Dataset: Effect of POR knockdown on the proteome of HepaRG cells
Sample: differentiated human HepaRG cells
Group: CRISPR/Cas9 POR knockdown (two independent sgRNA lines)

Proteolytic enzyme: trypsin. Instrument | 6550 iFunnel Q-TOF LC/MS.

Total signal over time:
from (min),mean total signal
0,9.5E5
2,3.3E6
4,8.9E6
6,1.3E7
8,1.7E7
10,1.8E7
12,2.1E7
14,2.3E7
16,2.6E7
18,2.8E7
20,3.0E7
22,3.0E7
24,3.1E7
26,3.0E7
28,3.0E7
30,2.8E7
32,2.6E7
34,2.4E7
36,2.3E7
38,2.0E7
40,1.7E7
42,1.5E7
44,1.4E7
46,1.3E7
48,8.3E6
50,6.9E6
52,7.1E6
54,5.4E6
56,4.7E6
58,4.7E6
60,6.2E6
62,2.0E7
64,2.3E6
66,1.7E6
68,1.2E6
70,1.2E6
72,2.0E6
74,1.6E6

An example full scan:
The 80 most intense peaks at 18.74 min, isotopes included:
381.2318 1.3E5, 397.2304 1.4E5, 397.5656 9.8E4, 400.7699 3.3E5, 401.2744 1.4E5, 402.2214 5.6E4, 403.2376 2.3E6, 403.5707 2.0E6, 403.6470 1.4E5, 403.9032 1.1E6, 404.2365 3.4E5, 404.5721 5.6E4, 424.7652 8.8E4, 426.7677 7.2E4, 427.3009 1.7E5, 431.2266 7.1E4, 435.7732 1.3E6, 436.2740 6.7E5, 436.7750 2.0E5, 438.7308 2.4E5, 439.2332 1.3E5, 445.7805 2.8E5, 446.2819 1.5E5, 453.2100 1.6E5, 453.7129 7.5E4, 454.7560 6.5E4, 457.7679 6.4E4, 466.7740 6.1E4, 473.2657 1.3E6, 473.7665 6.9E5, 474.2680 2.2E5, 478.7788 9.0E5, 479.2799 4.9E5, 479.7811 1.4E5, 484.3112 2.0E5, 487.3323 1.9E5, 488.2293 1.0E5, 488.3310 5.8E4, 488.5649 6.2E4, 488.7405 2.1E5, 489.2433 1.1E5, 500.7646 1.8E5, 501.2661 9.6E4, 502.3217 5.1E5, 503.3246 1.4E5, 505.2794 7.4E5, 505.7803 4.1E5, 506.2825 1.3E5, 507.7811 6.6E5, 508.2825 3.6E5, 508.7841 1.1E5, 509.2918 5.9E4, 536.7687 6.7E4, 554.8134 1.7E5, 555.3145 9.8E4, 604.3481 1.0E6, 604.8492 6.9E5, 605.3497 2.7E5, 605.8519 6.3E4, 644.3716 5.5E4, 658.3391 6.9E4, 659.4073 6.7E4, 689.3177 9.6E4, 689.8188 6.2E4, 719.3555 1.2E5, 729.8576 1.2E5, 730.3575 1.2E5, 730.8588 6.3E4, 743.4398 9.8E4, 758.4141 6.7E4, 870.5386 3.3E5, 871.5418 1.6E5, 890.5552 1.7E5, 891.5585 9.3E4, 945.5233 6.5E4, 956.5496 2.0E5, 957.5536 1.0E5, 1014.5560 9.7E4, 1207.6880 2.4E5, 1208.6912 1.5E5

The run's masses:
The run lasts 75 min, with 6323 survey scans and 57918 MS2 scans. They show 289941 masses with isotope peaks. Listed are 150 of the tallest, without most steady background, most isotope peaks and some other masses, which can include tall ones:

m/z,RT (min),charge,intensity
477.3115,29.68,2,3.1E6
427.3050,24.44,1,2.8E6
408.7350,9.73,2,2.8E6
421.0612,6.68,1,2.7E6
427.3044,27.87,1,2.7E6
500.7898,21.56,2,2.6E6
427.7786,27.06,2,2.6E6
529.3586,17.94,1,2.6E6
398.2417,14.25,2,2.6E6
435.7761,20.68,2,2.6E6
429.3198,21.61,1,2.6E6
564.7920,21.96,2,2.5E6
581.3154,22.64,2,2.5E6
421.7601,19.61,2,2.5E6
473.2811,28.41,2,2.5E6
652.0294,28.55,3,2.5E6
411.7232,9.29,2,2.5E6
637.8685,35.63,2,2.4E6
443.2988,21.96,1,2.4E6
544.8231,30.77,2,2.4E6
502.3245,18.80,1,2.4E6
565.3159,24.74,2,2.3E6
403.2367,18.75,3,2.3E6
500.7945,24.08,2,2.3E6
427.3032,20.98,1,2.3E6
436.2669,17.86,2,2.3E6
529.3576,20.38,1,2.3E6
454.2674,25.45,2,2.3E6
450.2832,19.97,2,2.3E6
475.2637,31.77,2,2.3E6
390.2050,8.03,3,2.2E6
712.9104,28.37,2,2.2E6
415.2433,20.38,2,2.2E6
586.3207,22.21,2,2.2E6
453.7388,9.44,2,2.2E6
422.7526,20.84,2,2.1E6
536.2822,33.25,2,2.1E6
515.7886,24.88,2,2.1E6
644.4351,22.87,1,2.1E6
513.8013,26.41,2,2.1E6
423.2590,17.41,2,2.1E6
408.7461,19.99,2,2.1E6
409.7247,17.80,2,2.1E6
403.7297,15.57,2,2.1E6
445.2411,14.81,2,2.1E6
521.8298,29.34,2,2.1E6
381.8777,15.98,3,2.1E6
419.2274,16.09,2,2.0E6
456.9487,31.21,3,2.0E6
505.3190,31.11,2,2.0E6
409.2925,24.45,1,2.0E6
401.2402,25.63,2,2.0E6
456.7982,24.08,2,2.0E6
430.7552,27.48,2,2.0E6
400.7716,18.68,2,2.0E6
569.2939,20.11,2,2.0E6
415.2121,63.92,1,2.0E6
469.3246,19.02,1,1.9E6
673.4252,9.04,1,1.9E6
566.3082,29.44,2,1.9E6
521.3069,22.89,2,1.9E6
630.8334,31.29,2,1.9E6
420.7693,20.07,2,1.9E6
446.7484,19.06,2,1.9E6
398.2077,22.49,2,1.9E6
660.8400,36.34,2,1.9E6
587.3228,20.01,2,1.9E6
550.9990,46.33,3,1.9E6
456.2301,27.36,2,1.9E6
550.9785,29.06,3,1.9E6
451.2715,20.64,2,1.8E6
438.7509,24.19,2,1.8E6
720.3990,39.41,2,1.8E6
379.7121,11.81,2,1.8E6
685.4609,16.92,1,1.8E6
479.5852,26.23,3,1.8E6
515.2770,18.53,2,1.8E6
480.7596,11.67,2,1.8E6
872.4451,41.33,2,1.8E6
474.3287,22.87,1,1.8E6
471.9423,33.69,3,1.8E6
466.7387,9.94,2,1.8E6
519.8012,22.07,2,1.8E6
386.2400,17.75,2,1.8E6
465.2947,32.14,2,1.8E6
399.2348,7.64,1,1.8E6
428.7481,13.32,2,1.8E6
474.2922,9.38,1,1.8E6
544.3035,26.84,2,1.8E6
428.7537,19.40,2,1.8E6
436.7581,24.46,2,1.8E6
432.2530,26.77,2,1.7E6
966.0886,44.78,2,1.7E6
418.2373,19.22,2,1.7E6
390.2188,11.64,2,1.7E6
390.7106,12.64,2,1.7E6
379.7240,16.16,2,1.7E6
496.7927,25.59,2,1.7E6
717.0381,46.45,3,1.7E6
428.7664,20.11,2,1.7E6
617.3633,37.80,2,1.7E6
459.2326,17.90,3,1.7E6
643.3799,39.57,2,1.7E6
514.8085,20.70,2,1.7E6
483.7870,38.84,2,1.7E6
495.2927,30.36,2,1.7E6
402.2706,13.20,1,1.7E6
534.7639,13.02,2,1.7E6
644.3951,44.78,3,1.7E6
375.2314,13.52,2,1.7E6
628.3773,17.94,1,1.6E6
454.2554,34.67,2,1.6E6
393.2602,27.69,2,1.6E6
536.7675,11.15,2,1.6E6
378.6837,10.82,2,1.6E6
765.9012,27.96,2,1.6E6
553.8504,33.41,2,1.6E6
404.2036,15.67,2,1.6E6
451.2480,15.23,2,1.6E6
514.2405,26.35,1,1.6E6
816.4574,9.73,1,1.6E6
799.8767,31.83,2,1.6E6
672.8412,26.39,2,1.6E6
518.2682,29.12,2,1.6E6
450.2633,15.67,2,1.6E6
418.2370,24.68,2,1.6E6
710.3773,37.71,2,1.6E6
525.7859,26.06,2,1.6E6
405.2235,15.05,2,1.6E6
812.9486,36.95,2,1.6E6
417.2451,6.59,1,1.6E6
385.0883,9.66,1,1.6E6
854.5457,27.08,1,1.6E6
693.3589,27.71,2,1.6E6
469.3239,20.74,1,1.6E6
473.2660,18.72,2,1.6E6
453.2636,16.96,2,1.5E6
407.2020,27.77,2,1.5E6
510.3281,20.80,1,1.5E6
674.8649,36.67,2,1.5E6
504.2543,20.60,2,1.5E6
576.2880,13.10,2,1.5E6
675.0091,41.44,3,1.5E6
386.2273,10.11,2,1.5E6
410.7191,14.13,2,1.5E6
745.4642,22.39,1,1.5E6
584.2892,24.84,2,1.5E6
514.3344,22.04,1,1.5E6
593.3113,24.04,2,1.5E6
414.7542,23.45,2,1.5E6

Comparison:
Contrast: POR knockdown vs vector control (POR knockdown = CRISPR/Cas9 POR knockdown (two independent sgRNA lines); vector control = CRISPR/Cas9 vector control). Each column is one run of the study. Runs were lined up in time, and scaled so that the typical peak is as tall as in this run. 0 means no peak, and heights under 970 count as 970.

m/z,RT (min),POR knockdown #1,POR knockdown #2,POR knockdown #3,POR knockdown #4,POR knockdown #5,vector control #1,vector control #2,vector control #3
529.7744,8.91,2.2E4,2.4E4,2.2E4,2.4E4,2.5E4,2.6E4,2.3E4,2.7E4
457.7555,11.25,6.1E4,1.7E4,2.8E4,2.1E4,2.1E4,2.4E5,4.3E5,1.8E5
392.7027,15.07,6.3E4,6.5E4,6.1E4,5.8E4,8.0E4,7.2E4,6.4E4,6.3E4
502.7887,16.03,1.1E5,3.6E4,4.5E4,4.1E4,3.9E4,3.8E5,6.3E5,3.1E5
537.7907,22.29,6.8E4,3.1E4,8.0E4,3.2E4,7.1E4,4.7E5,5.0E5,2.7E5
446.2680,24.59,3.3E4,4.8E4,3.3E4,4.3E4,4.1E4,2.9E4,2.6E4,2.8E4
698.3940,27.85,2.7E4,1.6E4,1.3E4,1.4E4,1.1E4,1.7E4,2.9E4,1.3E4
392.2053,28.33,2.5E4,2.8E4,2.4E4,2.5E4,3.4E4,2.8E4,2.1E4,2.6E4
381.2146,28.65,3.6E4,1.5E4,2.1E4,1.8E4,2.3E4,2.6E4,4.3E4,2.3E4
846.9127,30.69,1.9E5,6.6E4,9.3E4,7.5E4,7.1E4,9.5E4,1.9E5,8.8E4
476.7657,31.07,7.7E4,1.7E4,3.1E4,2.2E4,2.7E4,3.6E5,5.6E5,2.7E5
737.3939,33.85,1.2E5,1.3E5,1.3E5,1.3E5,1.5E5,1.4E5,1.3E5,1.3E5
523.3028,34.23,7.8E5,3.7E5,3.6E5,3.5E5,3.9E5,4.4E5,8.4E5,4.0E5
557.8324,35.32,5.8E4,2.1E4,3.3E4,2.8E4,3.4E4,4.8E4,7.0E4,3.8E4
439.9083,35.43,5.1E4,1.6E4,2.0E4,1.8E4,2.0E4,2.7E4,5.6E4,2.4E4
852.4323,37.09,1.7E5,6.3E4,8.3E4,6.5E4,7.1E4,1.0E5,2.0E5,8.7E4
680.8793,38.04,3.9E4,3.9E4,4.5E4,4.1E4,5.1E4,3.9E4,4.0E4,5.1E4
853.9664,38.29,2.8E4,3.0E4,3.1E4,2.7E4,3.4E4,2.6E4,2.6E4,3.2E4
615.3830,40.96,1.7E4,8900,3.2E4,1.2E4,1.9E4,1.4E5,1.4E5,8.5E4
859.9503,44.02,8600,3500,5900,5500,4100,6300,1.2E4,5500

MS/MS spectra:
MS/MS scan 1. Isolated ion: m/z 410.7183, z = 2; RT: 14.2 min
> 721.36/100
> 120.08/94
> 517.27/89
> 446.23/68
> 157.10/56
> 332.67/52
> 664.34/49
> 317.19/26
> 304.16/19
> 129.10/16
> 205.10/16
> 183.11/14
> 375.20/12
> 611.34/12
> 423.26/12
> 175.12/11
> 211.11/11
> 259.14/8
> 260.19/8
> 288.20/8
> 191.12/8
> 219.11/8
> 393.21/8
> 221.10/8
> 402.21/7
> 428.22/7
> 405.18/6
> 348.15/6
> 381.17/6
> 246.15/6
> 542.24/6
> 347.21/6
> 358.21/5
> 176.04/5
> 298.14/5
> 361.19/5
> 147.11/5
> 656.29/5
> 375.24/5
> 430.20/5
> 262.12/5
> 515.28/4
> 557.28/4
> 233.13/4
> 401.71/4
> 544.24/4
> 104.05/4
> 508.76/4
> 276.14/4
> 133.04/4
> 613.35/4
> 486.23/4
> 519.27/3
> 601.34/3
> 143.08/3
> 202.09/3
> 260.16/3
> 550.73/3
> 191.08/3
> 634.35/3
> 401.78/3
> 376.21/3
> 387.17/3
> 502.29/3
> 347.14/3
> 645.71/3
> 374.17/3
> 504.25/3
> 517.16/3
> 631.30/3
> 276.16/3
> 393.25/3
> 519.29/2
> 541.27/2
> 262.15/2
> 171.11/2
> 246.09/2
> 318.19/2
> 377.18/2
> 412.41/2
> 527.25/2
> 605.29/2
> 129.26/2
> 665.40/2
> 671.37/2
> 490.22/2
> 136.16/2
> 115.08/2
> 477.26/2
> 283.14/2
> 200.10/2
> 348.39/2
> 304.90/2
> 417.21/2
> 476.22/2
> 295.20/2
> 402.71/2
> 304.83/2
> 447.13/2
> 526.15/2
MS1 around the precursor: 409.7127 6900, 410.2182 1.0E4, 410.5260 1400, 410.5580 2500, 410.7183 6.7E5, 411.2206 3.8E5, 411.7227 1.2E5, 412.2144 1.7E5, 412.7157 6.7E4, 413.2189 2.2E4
Best candidate: VGFAEAAR, near certain
Protein: Cathepsin D (CTSD, P07339)
Interpreted peaks: {"721.36": "y7", "120.08": "imm. F", "517.27": "y5", "446.23": "y4", "157.10": "b2", "332.67": "y6^2", "664.34": "y6", "317.19": "y3", "304.16": "b3", "129.10": "a2", "205.10": "internal GF", "375.20": "b4", "175.12": "y1", "259.14": "y5^2", "191.12": "internal FA-CO", "219.11": "internal FA", "402.21": "p-NH3^2", "405.18": "internal GFAE", "246.15": "y2", "361.19": "y7^2", "557.28": "b6-H2O", "401.71": "p-H2O^2", "276.14": "internal GFA", "486.23": "b5-H2O", "143.08": "internal AA", "504.25": "b5"}

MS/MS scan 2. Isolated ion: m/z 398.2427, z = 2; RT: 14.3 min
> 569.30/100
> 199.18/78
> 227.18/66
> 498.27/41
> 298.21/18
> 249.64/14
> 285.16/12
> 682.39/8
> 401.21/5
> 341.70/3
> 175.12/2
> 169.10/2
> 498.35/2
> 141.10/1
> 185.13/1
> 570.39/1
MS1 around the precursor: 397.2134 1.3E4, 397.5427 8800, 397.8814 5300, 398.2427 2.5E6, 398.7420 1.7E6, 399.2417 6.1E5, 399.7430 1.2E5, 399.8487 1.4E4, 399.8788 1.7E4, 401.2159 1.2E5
Best candidate: IIAPPER, very likely
Protein: Actin, cytoplasmic 2 (ACTG1, P63261) (or a close relative)
Interpreted peaks: {"569.30": "y5", "199.18": "a2", "227.18": "b2", "498.27": "y4", "298.21": "b3", "249.64": "y4^2", "285.16": "y5^2", "682.39": "y6", "401.21": "y3", "341.70": "y6^2", "175.12": "y1", "169.10": "internal AP", "141.10": "internal AP-CO", "185.13": "internal IA"}

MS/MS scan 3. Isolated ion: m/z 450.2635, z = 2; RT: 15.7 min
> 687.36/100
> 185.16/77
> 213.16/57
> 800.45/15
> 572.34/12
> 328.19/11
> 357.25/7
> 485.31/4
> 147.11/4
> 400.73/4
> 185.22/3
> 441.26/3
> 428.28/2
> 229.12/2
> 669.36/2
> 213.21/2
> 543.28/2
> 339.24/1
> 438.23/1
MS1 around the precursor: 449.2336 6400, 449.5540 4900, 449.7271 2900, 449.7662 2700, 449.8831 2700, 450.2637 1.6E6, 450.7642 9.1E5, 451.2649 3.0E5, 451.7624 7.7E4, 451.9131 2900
Best candidate: VLDSGAPIK, near certain
Protein: ATP synthase F(1) complex subunit beta, mitochondrial (ATP5F1B, P06576)
Interpreted peaks: {"687.36": "y7", "185.16": "a2", "213.16": "b2", "800.45": "y8", "572.34": "y6", "328.19": "b3", "357.25": "y3", "485.31": "y5", "147.11": "y1", "400.73": "y8^2", "441.26": "p-H2O^2", "428.28": "y4", "229.12": "internal LD", "669.36": "y7-H2O", "543.28": "b6", "339.24": "y3-H2O"}

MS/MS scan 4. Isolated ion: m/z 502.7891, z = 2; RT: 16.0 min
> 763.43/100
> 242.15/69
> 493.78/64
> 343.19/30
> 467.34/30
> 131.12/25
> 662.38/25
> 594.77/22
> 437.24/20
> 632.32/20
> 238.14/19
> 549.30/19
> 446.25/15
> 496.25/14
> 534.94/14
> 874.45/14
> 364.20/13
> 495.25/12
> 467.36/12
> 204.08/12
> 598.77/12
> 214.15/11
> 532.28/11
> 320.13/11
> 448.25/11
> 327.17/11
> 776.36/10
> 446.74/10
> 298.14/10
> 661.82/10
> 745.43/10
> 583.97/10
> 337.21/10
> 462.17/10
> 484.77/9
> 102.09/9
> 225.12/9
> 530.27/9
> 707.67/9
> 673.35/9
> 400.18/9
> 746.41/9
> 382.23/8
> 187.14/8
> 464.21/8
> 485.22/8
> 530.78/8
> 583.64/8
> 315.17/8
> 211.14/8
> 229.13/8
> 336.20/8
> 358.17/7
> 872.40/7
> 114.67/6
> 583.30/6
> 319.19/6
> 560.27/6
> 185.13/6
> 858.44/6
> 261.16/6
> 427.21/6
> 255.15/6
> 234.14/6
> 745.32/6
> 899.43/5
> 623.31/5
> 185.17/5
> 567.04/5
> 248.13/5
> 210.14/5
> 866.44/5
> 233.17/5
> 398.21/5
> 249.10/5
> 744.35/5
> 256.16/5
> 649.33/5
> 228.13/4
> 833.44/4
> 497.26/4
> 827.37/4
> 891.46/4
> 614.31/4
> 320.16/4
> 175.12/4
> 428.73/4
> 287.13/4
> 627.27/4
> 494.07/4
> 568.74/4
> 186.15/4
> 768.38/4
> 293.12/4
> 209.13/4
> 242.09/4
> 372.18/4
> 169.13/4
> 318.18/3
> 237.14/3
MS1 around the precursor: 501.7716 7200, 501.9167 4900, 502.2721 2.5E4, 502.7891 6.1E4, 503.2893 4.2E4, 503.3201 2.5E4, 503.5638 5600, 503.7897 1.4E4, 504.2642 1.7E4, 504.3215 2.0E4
Best candidate: IQTLTSSVR, near certain
Protein: NADPH--cytochrome P450 reductase (POR, P16435)
Interpreted peaks: {"763.43": "y7", "242.15": "b2", "493.78": "p-H2O^2", "343.19": "b3", "662.38": "y6", "437.24": "y8-H2O^2", "549.30": "y5", "446.25": "y8^2", "874.45": "y8-NH3", "214.15": "a2", "532.28": "y5-NH3", "448.25": "y4", "745.43": "y7-H2O", "225.12": "b2-NH3", "746.41": "y7-NH3", "382.23": "y7^2", "175.12": "y1"}

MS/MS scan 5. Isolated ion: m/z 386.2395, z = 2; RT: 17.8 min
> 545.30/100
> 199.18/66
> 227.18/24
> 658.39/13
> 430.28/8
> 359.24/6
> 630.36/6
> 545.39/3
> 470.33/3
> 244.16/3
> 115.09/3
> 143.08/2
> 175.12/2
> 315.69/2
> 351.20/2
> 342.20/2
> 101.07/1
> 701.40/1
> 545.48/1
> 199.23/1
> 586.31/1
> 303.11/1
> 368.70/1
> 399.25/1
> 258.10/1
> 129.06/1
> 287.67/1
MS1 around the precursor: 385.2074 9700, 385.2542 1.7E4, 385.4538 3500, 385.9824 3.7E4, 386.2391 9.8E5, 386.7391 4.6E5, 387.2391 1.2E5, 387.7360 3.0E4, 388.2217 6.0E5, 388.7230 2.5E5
Best candidate: IIDAALR, near certain
Protein: Cytochrome c oxidase subunit 5A, mitochondrial (COX5A, P20674)
Interpreted peaks: {"545.30": "y5", "199.18": "a2", "227.18": "b2", "658.39": "y6", "430.28": "y4", "359.24": "y3", "175.12": "y1", "342.20": "b3", "258.10": "internal DAA"}
Likely interfering peptide: AAC(+57.02)LLPK [z=2] - b2 143.08, y2 244.16, b3 303.11, y4 470.33, y5 630.36, y6 701.40

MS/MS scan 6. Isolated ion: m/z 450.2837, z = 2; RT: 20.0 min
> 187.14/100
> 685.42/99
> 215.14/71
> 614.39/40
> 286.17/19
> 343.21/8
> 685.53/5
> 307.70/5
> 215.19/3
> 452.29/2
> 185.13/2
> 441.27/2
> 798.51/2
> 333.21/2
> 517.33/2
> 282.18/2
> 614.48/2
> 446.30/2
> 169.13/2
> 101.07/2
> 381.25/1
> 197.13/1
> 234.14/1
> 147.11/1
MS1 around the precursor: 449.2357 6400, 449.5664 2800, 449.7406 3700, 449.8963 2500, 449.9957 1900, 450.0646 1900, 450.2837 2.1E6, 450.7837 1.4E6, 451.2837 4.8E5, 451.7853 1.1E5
Best candidate: TIAPALVSK, near certain
Protein: Alpha-enolase (ENO1, P06733)
Interpreted peaks: {"187.14": "a2", "685.42": "y7", "215.14": "b2", "614.39": "y6", "286.17": "b3", "343.21": "y7^2", "307.70": "y6^2", "185.13": "internal IA", "441.27": "p-H2O^2", "798.51": "y8", "333.21": "y3", "517.33": "y5", "282.18": "internal IAP", "446.30": "y4", "381.25": "internal PALV", "197.13": "b2-H2O", "234.14": "y2", "147.11": "y1"}

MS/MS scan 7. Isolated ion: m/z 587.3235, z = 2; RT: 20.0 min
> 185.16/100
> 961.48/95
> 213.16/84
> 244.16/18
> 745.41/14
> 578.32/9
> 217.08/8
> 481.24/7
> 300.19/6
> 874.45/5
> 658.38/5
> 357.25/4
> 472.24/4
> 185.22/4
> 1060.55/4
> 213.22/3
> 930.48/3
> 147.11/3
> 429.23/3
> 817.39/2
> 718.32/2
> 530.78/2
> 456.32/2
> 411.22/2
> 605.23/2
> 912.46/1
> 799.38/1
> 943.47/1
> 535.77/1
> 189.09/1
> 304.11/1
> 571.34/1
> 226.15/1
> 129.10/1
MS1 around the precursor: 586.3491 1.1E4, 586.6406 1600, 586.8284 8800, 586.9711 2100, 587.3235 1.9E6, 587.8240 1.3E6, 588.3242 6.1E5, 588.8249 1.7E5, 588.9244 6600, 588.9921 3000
Best candidate: LVSESSDVLPK, near certain
Protein: Keratin, type II cytoskeletal 8 (KRT8, P05787) (or a close relative)
Interpreted peaks: {"185.16": "a2", "961.48": "y9", "213.16": "b2", "244.16": "y2", "745.41": "y7", "578.32": "p-H2O^2", "217.08": "internal SE", "481.24": "y9^2", "300.19": "b3", "874.45": "y8", "658.38": "y6", "357.25": "y3", "472.24": "y9-H2O^2", "1060.55": "y10", "930.48": "b9", "147.11": "y1", "429.23": "b4", "817.39": "b8", "718.32": "b7", "530.78": "y10^2", "456.32": "y4", "411.22": "b4-H2O", "912.46": "b9-H2O", "799.38": "b8-H2O", "943.47": "y9-H2O", "189.09": "internal SE-CO", "304.11": "internal SES", "571.34": "y5", "226.15": "y2-H2O", "129.10": "y1-H2O"}

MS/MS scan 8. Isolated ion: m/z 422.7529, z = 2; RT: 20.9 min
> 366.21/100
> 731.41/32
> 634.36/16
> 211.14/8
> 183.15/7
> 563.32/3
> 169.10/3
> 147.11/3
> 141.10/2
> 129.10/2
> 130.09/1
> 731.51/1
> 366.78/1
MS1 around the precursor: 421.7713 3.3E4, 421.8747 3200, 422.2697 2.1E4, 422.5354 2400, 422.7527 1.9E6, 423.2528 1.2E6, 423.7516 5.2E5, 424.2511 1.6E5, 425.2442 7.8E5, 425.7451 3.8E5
Best candidate: IPAMTIAK, near certain
Protein: 60 kDa heat shock protein, mitochondrial (HSPD1, P10809)
Interpreted peaks: {"366.21": "y7^2", "731.41": "y7", "634.36": "y6", "211.14": "b2", "183.15": "a2", "563.32": "y5", "169.10": "internal PA", "147.11": "y1", "141.10": "internal PA-CO", "129.10": "y1-H2O", "130.09": "y1-NH3"}

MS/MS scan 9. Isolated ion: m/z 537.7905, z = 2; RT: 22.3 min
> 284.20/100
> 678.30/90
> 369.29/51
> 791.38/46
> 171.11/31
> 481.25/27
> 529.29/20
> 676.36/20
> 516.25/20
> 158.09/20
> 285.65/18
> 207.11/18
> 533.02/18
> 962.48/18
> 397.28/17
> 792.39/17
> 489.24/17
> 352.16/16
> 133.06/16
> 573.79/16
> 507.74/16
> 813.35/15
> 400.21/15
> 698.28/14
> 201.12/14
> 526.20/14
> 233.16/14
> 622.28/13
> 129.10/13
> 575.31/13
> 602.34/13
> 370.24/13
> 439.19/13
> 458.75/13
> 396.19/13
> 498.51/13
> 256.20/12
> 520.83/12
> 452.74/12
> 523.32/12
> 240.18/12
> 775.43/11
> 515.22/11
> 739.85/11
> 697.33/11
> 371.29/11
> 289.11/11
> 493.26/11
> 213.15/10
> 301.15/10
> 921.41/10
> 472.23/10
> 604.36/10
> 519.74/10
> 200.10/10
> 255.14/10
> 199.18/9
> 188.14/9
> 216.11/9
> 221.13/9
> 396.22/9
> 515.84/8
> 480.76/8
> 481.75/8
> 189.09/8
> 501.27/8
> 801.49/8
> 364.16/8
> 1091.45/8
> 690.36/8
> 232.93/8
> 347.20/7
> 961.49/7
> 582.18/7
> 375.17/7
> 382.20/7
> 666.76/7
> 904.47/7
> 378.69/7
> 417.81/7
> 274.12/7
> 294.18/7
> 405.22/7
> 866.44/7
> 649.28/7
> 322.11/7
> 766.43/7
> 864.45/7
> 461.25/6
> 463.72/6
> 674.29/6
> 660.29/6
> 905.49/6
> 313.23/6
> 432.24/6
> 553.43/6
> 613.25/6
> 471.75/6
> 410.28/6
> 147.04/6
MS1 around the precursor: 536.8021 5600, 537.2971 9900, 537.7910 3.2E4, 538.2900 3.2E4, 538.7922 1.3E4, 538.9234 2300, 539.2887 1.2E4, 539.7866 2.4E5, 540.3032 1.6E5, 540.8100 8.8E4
Best candidate: IGLLGC(+57.02)NATR, near certain
Protein: Alanine--glyoxylate aminotransferase (AGXT, P21549)
Interpreted peaks: {"284.20": "b3", "678.30": "y6", "369.29": "a4", "791.38": "y7", "171.11": "b2", "481.25": "y9^2", "158.09": "y1-NH3", "397.28": "b4", "396.19": "y7^2", "256.20": "a3", "452.74": "y8^2", "347.20": "y3", "961.49": "y9", "904.47": "y8", "461.25": "y4", "660.29": "y6-H2O"}

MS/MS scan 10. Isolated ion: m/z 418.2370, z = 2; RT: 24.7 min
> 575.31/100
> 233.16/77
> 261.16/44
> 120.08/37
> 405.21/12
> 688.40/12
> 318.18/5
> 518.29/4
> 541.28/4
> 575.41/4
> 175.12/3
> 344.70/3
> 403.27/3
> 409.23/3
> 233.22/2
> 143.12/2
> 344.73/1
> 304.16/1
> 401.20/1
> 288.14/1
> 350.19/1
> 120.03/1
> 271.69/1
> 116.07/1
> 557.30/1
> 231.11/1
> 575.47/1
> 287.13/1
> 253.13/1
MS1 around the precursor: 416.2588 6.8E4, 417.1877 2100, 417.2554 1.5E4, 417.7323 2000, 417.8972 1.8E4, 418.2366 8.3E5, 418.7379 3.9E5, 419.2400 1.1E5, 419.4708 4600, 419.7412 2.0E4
Best candidate: FLGLTER, near certain
Protein: Epoxide hydrolase 1 (EPHX1, P07099)
Interpreted peaks: {"575.31": "y5", "233.16": "a2", "261.16": "b2", "120.08": "imm. F", "405.21": "y3", "688.40": "y6", "318.18": "b3", "518.29": "y4", "175.12": "y1", "344.70": "y6^2", "409.23": "p-H2O^2", "304.16": "y2", "401.20": "internal GLTE", "557.30": "y5-H2O", "287.13": "y2-NH3"}

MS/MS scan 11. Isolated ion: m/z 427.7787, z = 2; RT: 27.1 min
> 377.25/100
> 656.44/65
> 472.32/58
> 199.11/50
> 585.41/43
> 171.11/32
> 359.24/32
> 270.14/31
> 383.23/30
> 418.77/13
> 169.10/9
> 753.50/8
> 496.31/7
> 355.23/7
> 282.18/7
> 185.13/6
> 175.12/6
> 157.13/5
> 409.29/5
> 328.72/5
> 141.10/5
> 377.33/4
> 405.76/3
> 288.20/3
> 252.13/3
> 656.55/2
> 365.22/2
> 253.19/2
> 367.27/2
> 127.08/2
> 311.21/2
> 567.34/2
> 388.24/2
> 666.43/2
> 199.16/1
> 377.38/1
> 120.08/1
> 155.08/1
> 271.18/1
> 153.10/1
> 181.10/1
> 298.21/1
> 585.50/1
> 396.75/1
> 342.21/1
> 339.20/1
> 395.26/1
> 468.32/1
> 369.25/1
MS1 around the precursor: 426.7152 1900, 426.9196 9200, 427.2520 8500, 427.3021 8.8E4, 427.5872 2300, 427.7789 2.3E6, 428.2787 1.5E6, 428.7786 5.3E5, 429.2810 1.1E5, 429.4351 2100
Best candidate: TPALIALR, near certain
Protein: Aldo-keto reductase family 1 member C1 (AKR1C1, Q04828) (or a close relative)
Interpreted peaks: {"377.25": "y7^2", "656.44": "y6", "472.32": "y4", "199.11": "b2", "585.41": "y5", "171.11": "a2", "359.24": "y3", "270.14": "b3", "383.23": "b4", "418.77": "p-H2O^2", "169.10": "internal PA", "753.50": "y7", "496.31": "b5", "355.23": "a4", "282.18": "internal PAL", "185.13": "internal AL", "175.12": "y1", "157.13": "internal AL-CO", "328.72": "y6^2", "141.10": "internal PA-CO", "288.20": "y2", "252.13": "b3-H2O", "365.22": "b4-H2O", "567.34": "b6", "271.18": "y2-NH3", "181.10": "b2-H2O", "298.21": "internal ALI", "342.21": "y3-NH3", "395.26": "internal PALI", "468.32": "a5", "369.25": "internal ALIA"}

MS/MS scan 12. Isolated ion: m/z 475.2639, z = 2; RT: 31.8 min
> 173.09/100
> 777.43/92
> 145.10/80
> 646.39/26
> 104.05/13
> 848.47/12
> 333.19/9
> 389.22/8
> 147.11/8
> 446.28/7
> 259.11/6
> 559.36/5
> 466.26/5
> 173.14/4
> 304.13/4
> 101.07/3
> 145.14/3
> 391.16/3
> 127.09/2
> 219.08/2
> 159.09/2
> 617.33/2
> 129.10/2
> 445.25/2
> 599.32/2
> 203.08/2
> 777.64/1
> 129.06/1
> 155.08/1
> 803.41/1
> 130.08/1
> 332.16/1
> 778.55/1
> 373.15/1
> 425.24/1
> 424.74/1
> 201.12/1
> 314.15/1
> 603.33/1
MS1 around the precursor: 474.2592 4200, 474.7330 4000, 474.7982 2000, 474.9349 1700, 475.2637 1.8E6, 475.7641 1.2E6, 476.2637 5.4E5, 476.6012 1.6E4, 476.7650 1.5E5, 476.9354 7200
Best candidate: TAMSLLWK, near certain
Protein: Liver carboxylesterase 1 (CES1, P23141)
Interpreted peaks: {"173.09": "b2", "777.43": "y6", "145.10": "a2", "646.39": "y5", "104.05": "imm. M", "848.47": "y7", "333.19": "y2", "389.22": "y6^2", "147.11": "y1", "446.28": "y3", "559.36": "y4", "466.26": "p-H2O^2", "304.13": "b3", "391.16": "b4", "219.08": "internal MS", "159.09": "imm. W", "617.33": "b6", "129.10": "y1-H2O", "445.25": "internal MSLL", "599.32": "b6-H2O", "203.08": "internal AM", "155.08": "b2-H2O", "803.41": "b7", "130.08": "y1-NH3", "332.16": "internal MSL", "373.15": "b4-H2O", "425.24": "y7^2 iso1", "424.74": "y7^2", "201.12": "internal SL", "314.15": "internal MSL-H2O"}

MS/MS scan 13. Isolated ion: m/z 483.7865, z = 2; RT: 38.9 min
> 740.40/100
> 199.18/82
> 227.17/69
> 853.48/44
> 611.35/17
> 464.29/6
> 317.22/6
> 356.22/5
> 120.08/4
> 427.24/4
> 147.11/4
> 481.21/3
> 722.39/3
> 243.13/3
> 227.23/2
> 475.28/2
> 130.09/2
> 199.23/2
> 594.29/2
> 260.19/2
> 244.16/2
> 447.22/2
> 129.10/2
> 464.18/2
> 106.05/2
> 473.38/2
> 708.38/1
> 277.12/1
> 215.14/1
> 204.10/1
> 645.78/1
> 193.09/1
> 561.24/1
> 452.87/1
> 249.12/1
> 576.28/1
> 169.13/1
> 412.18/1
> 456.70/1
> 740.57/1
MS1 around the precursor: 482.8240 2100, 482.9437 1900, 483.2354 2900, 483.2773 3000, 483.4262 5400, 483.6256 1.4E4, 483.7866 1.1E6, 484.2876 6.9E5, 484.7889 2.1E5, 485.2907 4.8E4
Best candidate: ILEFFGLK, near certain
Protein: Protein disulfide-isomerase (P4HB, P07237)
Interpreted peaks: {"740.40": "y6", "199.18": "a2", "227.17": "b2", "853.48": "y7", "611.35": "y5", "464.29": "y4", "317.22": "y3", "356.22": "b3", "120.08": "imm. F", "427.24": "y7^2", "147.11": "y1", "481.21": "internal EFFG", "722.39": "y6-H2O", "243.13": "internal LE", "130.09": "y1-NH3", "260.19": "y2", "129.10": "y1-H2O", "277.12": "internal EF", "215.14": "internal LE-CO", "249.12": "internal EF-CO"}

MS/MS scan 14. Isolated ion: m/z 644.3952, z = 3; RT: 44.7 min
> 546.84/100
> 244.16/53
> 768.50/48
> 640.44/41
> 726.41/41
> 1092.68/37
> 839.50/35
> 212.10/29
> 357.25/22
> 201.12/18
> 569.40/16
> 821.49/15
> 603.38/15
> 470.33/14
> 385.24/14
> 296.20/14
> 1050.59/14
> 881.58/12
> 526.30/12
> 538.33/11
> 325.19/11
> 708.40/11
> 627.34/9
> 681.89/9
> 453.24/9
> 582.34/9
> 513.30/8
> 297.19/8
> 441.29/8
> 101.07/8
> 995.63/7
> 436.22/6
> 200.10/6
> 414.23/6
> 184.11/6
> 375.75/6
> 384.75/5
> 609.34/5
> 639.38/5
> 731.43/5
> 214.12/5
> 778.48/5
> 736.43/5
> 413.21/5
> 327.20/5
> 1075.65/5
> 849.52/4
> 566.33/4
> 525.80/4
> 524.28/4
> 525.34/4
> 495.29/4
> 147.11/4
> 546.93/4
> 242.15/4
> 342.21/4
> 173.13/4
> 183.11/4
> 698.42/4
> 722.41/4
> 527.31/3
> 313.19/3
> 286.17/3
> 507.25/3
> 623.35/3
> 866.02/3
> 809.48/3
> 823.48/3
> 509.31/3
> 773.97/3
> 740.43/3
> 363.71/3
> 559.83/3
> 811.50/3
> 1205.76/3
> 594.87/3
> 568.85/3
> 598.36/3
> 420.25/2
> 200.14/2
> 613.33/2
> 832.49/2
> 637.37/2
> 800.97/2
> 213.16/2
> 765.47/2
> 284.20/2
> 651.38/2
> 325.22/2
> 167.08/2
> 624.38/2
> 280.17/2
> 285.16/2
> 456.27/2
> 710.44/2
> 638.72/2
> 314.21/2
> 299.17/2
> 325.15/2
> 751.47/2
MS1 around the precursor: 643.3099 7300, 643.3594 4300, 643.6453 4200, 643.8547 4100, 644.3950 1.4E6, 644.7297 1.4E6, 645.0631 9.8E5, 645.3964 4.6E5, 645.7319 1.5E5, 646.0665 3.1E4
Best candidate: VTIAQGGVLPNIQAVLLPK, near certain
Protein: Histone H2A type 2-A (H2AC18, Q6FI13) (or a close relative)
Interpreted peaks: {"546.84": "y10^2", "244.16": "y2", "768.50": "y7", "640.44": "y6", "726.41": "b8", "1092.68": "y10", "839.50": "b9", "212.10": "internal PN", "357.25": "y3", "201.12": "b2", "569.40": "y5", "821.49": "b9-H2O", "603.38": "y11^2", "470.33": "y4", "385.24": "b4", "296.20": "b3-H2O", "1050.59": "b11", "881.58": "y8", "538.33": "y10-NH3^2", "325.19": "internal LPN", "708.40": "b8-H2O", "627.34": "b7", "453.24": "internal PNIQ", "513.30": "b5", "441.29": "y8^2", "101.07": "imm. Q", "995.63": "y9", "200.10": "internal AQ", "414.23": "internal TIAQ", "184.11": "internal PN-CO", "384.75": "y7^2", "609.34": "b7-H2O", "214.12": "internal GGV", "327.20": "internal GGVL", "1075.65": "y10-NH3", "524.28": "internal PNIQA", "495.29": "b5-H2O", "147.11": "y1", "242.15": "internal IQ", "173.13": "a2", "183.11": "b2-H2O", "698.42": "a8", "313.19": "internal IAQ", "623.35": "internal PNIQAV", "866.02": "y17^2", "809.48": "y16^2", "773.97": "y15^2", "811.50": "a9", "1205.76": "y11", "594.87": "y11-NH3^2", "800.97": "y16-NH3^2", "213.16": "internal VL", "284.20": "internal AVL", "638.72": "p-NH3^3", "314.21": "b3", "299.17": "internal QAV", "751.47": "y7-NH3"}

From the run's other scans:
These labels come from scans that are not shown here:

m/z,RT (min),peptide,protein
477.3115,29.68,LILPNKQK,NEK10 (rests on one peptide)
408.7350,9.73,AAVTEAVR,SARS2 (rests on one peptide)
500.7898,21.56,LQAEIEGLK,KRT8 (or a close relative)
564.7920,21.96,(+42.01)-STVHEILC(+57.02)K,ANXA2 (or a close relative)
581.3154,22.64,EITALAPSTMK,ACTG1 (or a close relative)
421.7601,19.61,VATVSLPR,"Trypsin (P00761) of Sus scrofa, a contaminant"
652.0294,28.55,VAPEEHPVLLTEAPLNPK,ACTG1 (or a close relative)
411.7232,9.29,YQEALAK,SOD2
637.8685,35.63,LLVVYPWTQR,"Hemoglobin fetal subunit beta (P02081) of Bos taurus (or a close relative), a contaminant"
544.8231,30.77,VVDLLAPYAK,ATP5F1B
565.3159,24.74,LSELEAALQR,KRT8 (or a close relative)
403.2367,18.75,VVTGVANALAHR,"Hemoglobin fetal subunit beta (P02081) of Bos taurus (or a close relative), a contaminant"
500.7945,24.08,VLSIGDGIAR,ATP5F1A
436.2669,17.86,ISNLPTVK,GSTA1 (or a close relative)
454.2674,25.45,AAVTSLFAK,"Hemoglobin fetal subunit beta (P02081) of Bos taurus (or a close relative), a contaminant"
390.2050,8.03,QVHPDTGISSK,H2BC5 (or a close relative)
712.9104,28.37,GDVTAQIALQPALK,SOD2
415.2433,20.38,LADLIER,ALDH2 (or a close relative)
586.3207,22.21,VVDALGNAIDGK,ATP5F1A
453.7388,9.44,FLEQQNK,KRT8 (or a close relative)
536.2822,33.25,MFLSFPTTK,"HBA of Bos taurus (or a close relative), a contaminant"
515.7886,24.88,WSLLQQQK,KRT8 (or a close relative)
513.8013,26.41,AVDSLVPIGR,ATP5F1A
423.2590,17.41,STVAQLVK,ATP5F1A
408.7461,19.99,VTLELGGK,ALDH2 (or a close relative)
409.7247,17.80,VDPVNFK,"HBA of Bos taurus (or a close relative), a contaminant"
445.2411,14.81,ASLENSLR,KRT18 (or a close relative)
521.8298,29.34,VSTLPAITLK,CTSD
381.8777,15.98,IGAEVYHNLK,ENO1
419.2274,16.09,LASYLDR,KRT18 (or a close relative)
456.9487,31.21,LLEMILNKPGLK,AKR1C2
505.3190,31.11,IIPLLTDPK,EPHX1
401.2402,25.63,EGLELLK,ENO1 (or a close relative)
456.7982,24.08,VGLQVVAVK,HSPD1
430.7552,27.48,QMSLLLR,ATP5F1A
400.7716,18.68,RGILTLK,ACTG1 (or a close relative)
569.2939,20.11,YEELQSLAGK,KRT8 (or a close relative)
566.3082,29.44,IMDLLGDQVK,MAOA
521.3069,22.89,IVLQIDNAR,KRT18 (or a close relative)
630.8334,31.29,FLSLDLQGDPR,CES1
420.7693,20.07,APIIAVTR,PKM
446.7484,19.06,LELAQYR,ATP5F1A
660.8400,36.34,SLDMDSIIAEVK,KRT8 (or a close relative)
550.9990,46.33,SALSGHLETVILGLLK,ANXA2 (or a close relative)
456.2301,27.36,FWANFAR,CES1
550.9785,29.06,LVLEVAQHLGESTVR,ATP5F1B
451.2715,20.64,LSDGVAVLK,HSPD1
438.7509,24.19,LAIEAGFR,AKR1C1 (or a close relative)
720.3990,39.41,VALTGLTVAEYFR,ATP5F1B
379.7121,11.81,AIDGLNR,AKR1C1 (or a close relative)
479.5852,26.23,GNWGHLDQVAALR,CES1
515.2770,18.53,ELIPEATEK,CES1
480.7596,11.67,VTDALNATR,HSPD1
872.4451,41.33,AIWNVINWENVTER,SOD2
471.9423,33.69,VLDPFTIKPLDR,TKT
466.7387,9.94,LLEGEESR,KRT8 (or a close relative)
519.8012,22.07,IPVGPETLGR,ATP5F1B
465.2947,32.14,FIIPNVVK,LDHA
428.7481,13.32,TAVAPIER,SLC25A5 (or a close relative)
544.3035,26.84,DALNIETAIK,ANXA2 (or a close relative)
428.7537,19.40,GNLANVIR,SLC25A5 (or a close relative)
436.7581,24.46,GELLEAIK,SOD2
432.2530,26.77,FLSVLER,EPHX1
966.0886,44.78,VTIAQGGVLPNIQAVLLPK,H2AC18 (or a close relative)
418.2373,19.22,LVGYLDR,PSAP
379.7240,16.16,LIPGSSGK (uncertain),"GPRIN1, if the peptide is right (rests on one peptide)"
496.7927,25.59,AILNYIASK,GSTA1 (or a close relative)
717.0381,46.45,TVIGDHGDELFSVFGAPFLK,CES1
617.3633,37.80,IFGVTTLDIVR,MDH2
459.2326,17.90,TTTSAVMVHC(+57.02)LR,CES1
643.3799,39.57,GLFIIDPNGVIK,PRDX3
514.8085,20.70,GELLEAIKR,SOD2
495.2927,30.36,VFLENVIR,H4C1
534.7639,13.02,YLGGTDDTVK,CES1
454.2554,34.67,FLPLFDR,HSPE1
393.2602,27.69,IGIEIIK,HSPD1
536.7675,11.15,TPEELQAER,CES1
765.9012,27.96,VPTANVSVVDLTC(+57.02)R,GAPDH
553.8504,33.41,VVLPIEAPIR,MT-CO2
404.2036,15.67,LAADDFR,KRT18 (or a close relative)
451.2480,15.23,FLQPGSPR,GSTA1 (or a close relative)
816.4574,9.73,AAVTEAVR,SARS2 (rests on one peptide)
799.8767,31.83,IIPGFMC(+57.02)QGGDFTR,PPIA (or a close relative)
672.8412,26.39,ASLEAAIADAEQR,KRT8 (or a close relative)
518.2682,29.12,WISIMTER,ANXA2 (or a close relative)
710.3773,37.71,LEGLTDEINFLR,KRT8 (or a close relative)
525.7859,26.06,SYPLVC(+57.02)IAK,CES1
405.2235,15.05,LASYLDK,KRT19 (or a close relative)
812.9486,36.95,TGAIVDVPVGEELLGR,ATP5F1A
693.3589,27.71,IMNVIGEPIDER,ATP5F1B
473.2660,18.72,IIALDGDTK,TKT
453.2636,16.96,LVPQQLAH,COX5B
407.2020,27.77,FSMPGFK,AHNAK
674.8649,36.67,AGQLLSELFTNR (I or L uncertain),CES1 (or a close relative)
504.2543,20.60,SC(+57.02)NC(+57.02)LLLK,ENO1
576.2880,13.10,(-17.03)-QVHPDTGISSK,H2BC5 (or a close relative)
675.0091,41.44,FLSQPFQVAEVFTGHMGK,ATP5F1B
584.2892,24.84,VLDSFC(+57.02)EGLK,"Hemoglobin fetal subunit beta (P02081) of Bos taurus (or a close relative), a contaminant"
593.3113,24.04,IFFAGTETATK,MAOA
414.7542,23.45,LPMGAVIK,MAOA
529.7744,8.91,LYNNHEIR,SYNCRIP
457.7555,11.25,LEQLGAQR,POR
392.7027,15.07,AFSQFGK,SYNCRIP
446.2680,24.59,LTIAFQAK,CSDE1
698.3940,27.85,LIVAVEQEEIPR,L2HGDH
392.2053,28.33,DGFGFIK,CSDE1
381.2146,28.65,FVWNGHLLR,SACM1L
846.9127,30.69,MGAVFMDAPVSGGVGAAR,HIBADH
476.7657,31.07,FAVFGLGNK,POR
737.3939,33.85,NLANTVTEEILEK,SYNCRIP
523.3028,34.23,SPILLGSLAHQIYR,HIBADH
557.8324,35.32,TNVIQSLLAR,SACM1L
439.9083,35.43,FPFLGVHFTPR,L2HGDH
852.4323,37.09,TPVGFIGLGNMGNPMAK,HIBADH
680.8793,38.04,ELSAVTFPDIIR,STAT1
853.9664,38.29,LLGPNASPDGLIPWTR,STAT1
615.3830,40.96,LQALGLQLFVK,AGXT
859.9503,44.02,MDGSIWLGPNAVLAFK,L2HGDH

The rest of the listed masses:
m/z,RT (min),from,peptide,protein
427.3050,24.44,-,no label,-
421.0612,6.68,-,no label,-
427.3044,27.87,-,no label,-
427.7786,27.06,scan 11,TPALIALR,AKR1C1 (or a close relative)
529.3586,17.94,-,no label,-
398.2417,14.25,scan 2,IIAPPER,ACTG1 (or a close relative)
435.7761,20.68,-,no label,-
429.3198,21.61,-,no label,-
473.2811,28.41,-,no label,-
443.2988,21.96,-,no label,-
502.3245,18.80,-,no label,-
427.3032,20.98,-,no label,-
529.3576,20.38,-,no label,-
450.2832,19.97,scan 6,TIAPALVSK,ENO1
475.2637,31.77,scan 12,TAMSLLWK,CES1
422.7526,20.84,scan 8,IPAMTIAK,HSPD1
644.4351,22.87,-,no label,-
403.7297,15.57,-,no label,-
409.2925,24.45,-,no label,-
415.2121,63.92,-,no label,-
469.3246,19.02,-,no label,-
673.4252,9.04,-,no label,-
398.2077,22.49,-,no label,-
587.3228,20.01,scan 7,LVSESSDVLPK,KRT8 (or a close relative)
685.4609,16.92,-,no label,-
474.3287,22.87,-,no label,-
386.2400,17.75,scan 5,IIDAALR,COX5A
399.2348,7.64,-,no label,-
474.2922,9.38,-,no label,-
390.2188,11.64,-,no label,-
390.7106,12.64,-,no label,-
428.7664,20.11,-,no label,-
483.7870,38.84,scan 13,ILEFFGLK,P4HB
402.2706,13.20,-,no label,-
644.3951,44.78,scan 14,VTIAQGGVLPNIQAVLLPK,H2AC18 (or a close relative)
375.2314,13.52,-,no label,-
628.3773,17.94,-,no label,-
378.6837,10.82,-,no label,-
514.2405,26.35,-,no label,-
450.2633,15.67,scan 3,VLDSGAPIK,ATP5F1B
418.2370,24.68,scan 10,FLGLTER,EPHX1
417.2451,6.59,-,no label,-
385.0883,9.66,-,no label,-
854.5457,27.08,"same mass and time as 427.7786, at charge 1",TPALIALR,AKR1C1 (or a close relative)
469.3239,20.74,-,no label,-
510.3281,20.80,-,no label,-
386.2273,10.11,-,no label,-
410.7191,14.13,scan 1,VGFAEAAR,CTSD
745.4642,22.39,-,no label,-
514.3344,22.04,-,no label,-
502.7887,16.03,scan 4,IQTLTSSVR,POR
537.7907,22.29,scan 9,IGLLGC(+57.02)NATR,AGXT

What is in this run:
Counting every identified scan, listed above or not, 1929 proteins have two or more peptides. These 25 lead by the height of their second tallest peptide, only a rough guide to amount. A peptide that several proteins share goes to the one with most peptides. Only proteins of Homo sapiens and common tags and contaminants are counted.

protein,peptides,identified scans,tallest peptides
"Actin, cytoplasmic 2 (ACTG1, P63261)",44,137,2.6E6 2.6E6 2.5E6
"Histone H2A type 2-A (H2AC18, Q6FI13) (or a close relative)",13,43,2.7E6 2.6E6 1.7E6
"ATP synthase F(1) complex subunit beta, mitochondrial (ATP5F1B, P06576)",45,221,2.4E6 2.3E6 1.9E6
"Keratin, type II cytoskeletal 8 (KRT8, P05787)",52,155,2.6E6 2.3E6 2.3E6
"Hemoglobin fetal subunit beta (P02081, Bos taurus), a common contaminant",30,91,2.4E6 2.3E6 2.3E6
"ATP synthase F(1) complex subunit alpha, mitochondrial (ATP5F1A, P25705)",45,129,2.3E6 2.2E6 2.1E6
"Superoxide dismutase [Mn], mitochondrial (SOD2, P04179)",33,109,2.5E6 2.2E6 1.8E6
"Elongation factor 1-alpha 1 (EEF1A1, P68104) (or a close relative)",26,90,2.5E6 2.2E6 1.7E6
"Alpha-enolase (ENO1, P06733)",33,128,2.3E6 2.1E6 2.0E6
"Aldehyde dehydrogenase, mitochondrial (ALDH2, P05091)",39,114,2.2E6 2.1E6 1.4E6
"Hemoglobin subunit alpha (HBA, P01966, Bos taurus), a common contaminant",34,103,2.1E6 2.1E6 1.5E6
"60 kDa heat shock protein, mitochondrial (HSPD1, P10809)",42,148,2.1E6 2.0E6 1.9E6
"Keratin, type I cytoskeletal 18 (KRT18, P05783)",36,114,2.1E6 2.0E6 1.9E6
"Liver carboxylesterase 1 (CES1, P23141)",69,261,2.3E6 1.9E6 1.9E6
"Annexin A2 (ANXA2, P07355)",43,151,2.5E6 1.9E6 1.8E6
"Aldo-keto reductase family 1 member C1 (AKR1C1, Q04828)",39,120,2.6E6 1.8E6 1.8E6
"ADP/ATP translocase 2 (SLC25A5, P05141)",23,57,2.0E6 1.8E6 1.8E6
"Histone H2B type 1-D (H2BC5, P58876) (or a close relative)",13,52,2.2E6 1.8E6 7.7E5
"Tubulin beta chain (TUBB, P07437)",32,155,1.9E6 1.7E6 1.2E6
"Epoxide hydrolase 1 (EPHX1, P07099)",31,80,2.0E6 1.7E6 1.6E6
"Glutathione S-transferase A1 (GSTA1, P08263)",17,38,2.3E6 1.7E6 1.6E6
"Glyceraldehyde-3-phosphate dehydrogenase (GAPDH, P04406)",35,127,1.9E6 1.6E6 1.5E6
"Transketolase (TKT, P29401)",47,109,1.8E6 1.6E6 1.5E6
"10 kDa heat shock protein, mitochondrial (HSPE1, P61604)",12,34,1.8E6 1.6E6 1.2E6
"Neuroblast differentiation-associated protein AHNAK (AHNAK, Q09666)",237,369,1.5E6 1.5E6 9.0E5

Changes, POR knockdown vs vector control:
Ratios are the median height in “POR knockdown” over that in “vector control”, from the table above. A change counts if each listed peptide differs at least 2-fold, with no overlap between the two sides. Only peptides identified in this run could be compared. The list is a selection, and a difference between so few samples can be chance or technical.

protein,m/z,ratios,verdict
"Cold shock domain-containing protein E1 (CSDE1, O75534)","446.2680, 392.2053","1.46, 0.96",no clear change
"Signal transducer and activator of transcription 1-alpha/beta (STAT1, P42224)","680.8793, 853.9664","1, 1.2",no clear change
"Heterogeneous nuclear ribonucleoprotein Q (SYNCRIP, O60506)","737.3939, 392.7027, 529.7744","1, 0.98, 0.92",no clear change
"L-2-hydroxyglutarate dehydrogenase, mitochondrial (L2HGDH, Q9H9P8)","439.9083, 698.3940, 859.9503","0.74, 0.82, 0.87",no clear change
"3-hydroxyisobutyrate dehydrogenase, mitochondrial (HIBADH, P31937)","523.3028, 846.9127, 852.4323","0.84, 0.79, 0.71",no clear change
"Phosphatidylinositol-3-phosphatase SAC1 (SACM1L, Q9NTJ5)","557.8324, 381.2146","0.69, 0.81",no clear change
"Alanine--glyoxylate aminotransferase (AGXT, P21549)","537.7907, 615.3830","0.14, 0.12",lower in POR knockdown
"NADPH--cytochrome P450 reductase (POR, P16435)","502.7887, 476.7657, 457.7555","0.11, 0.075, 0.087",lower in POR knockdown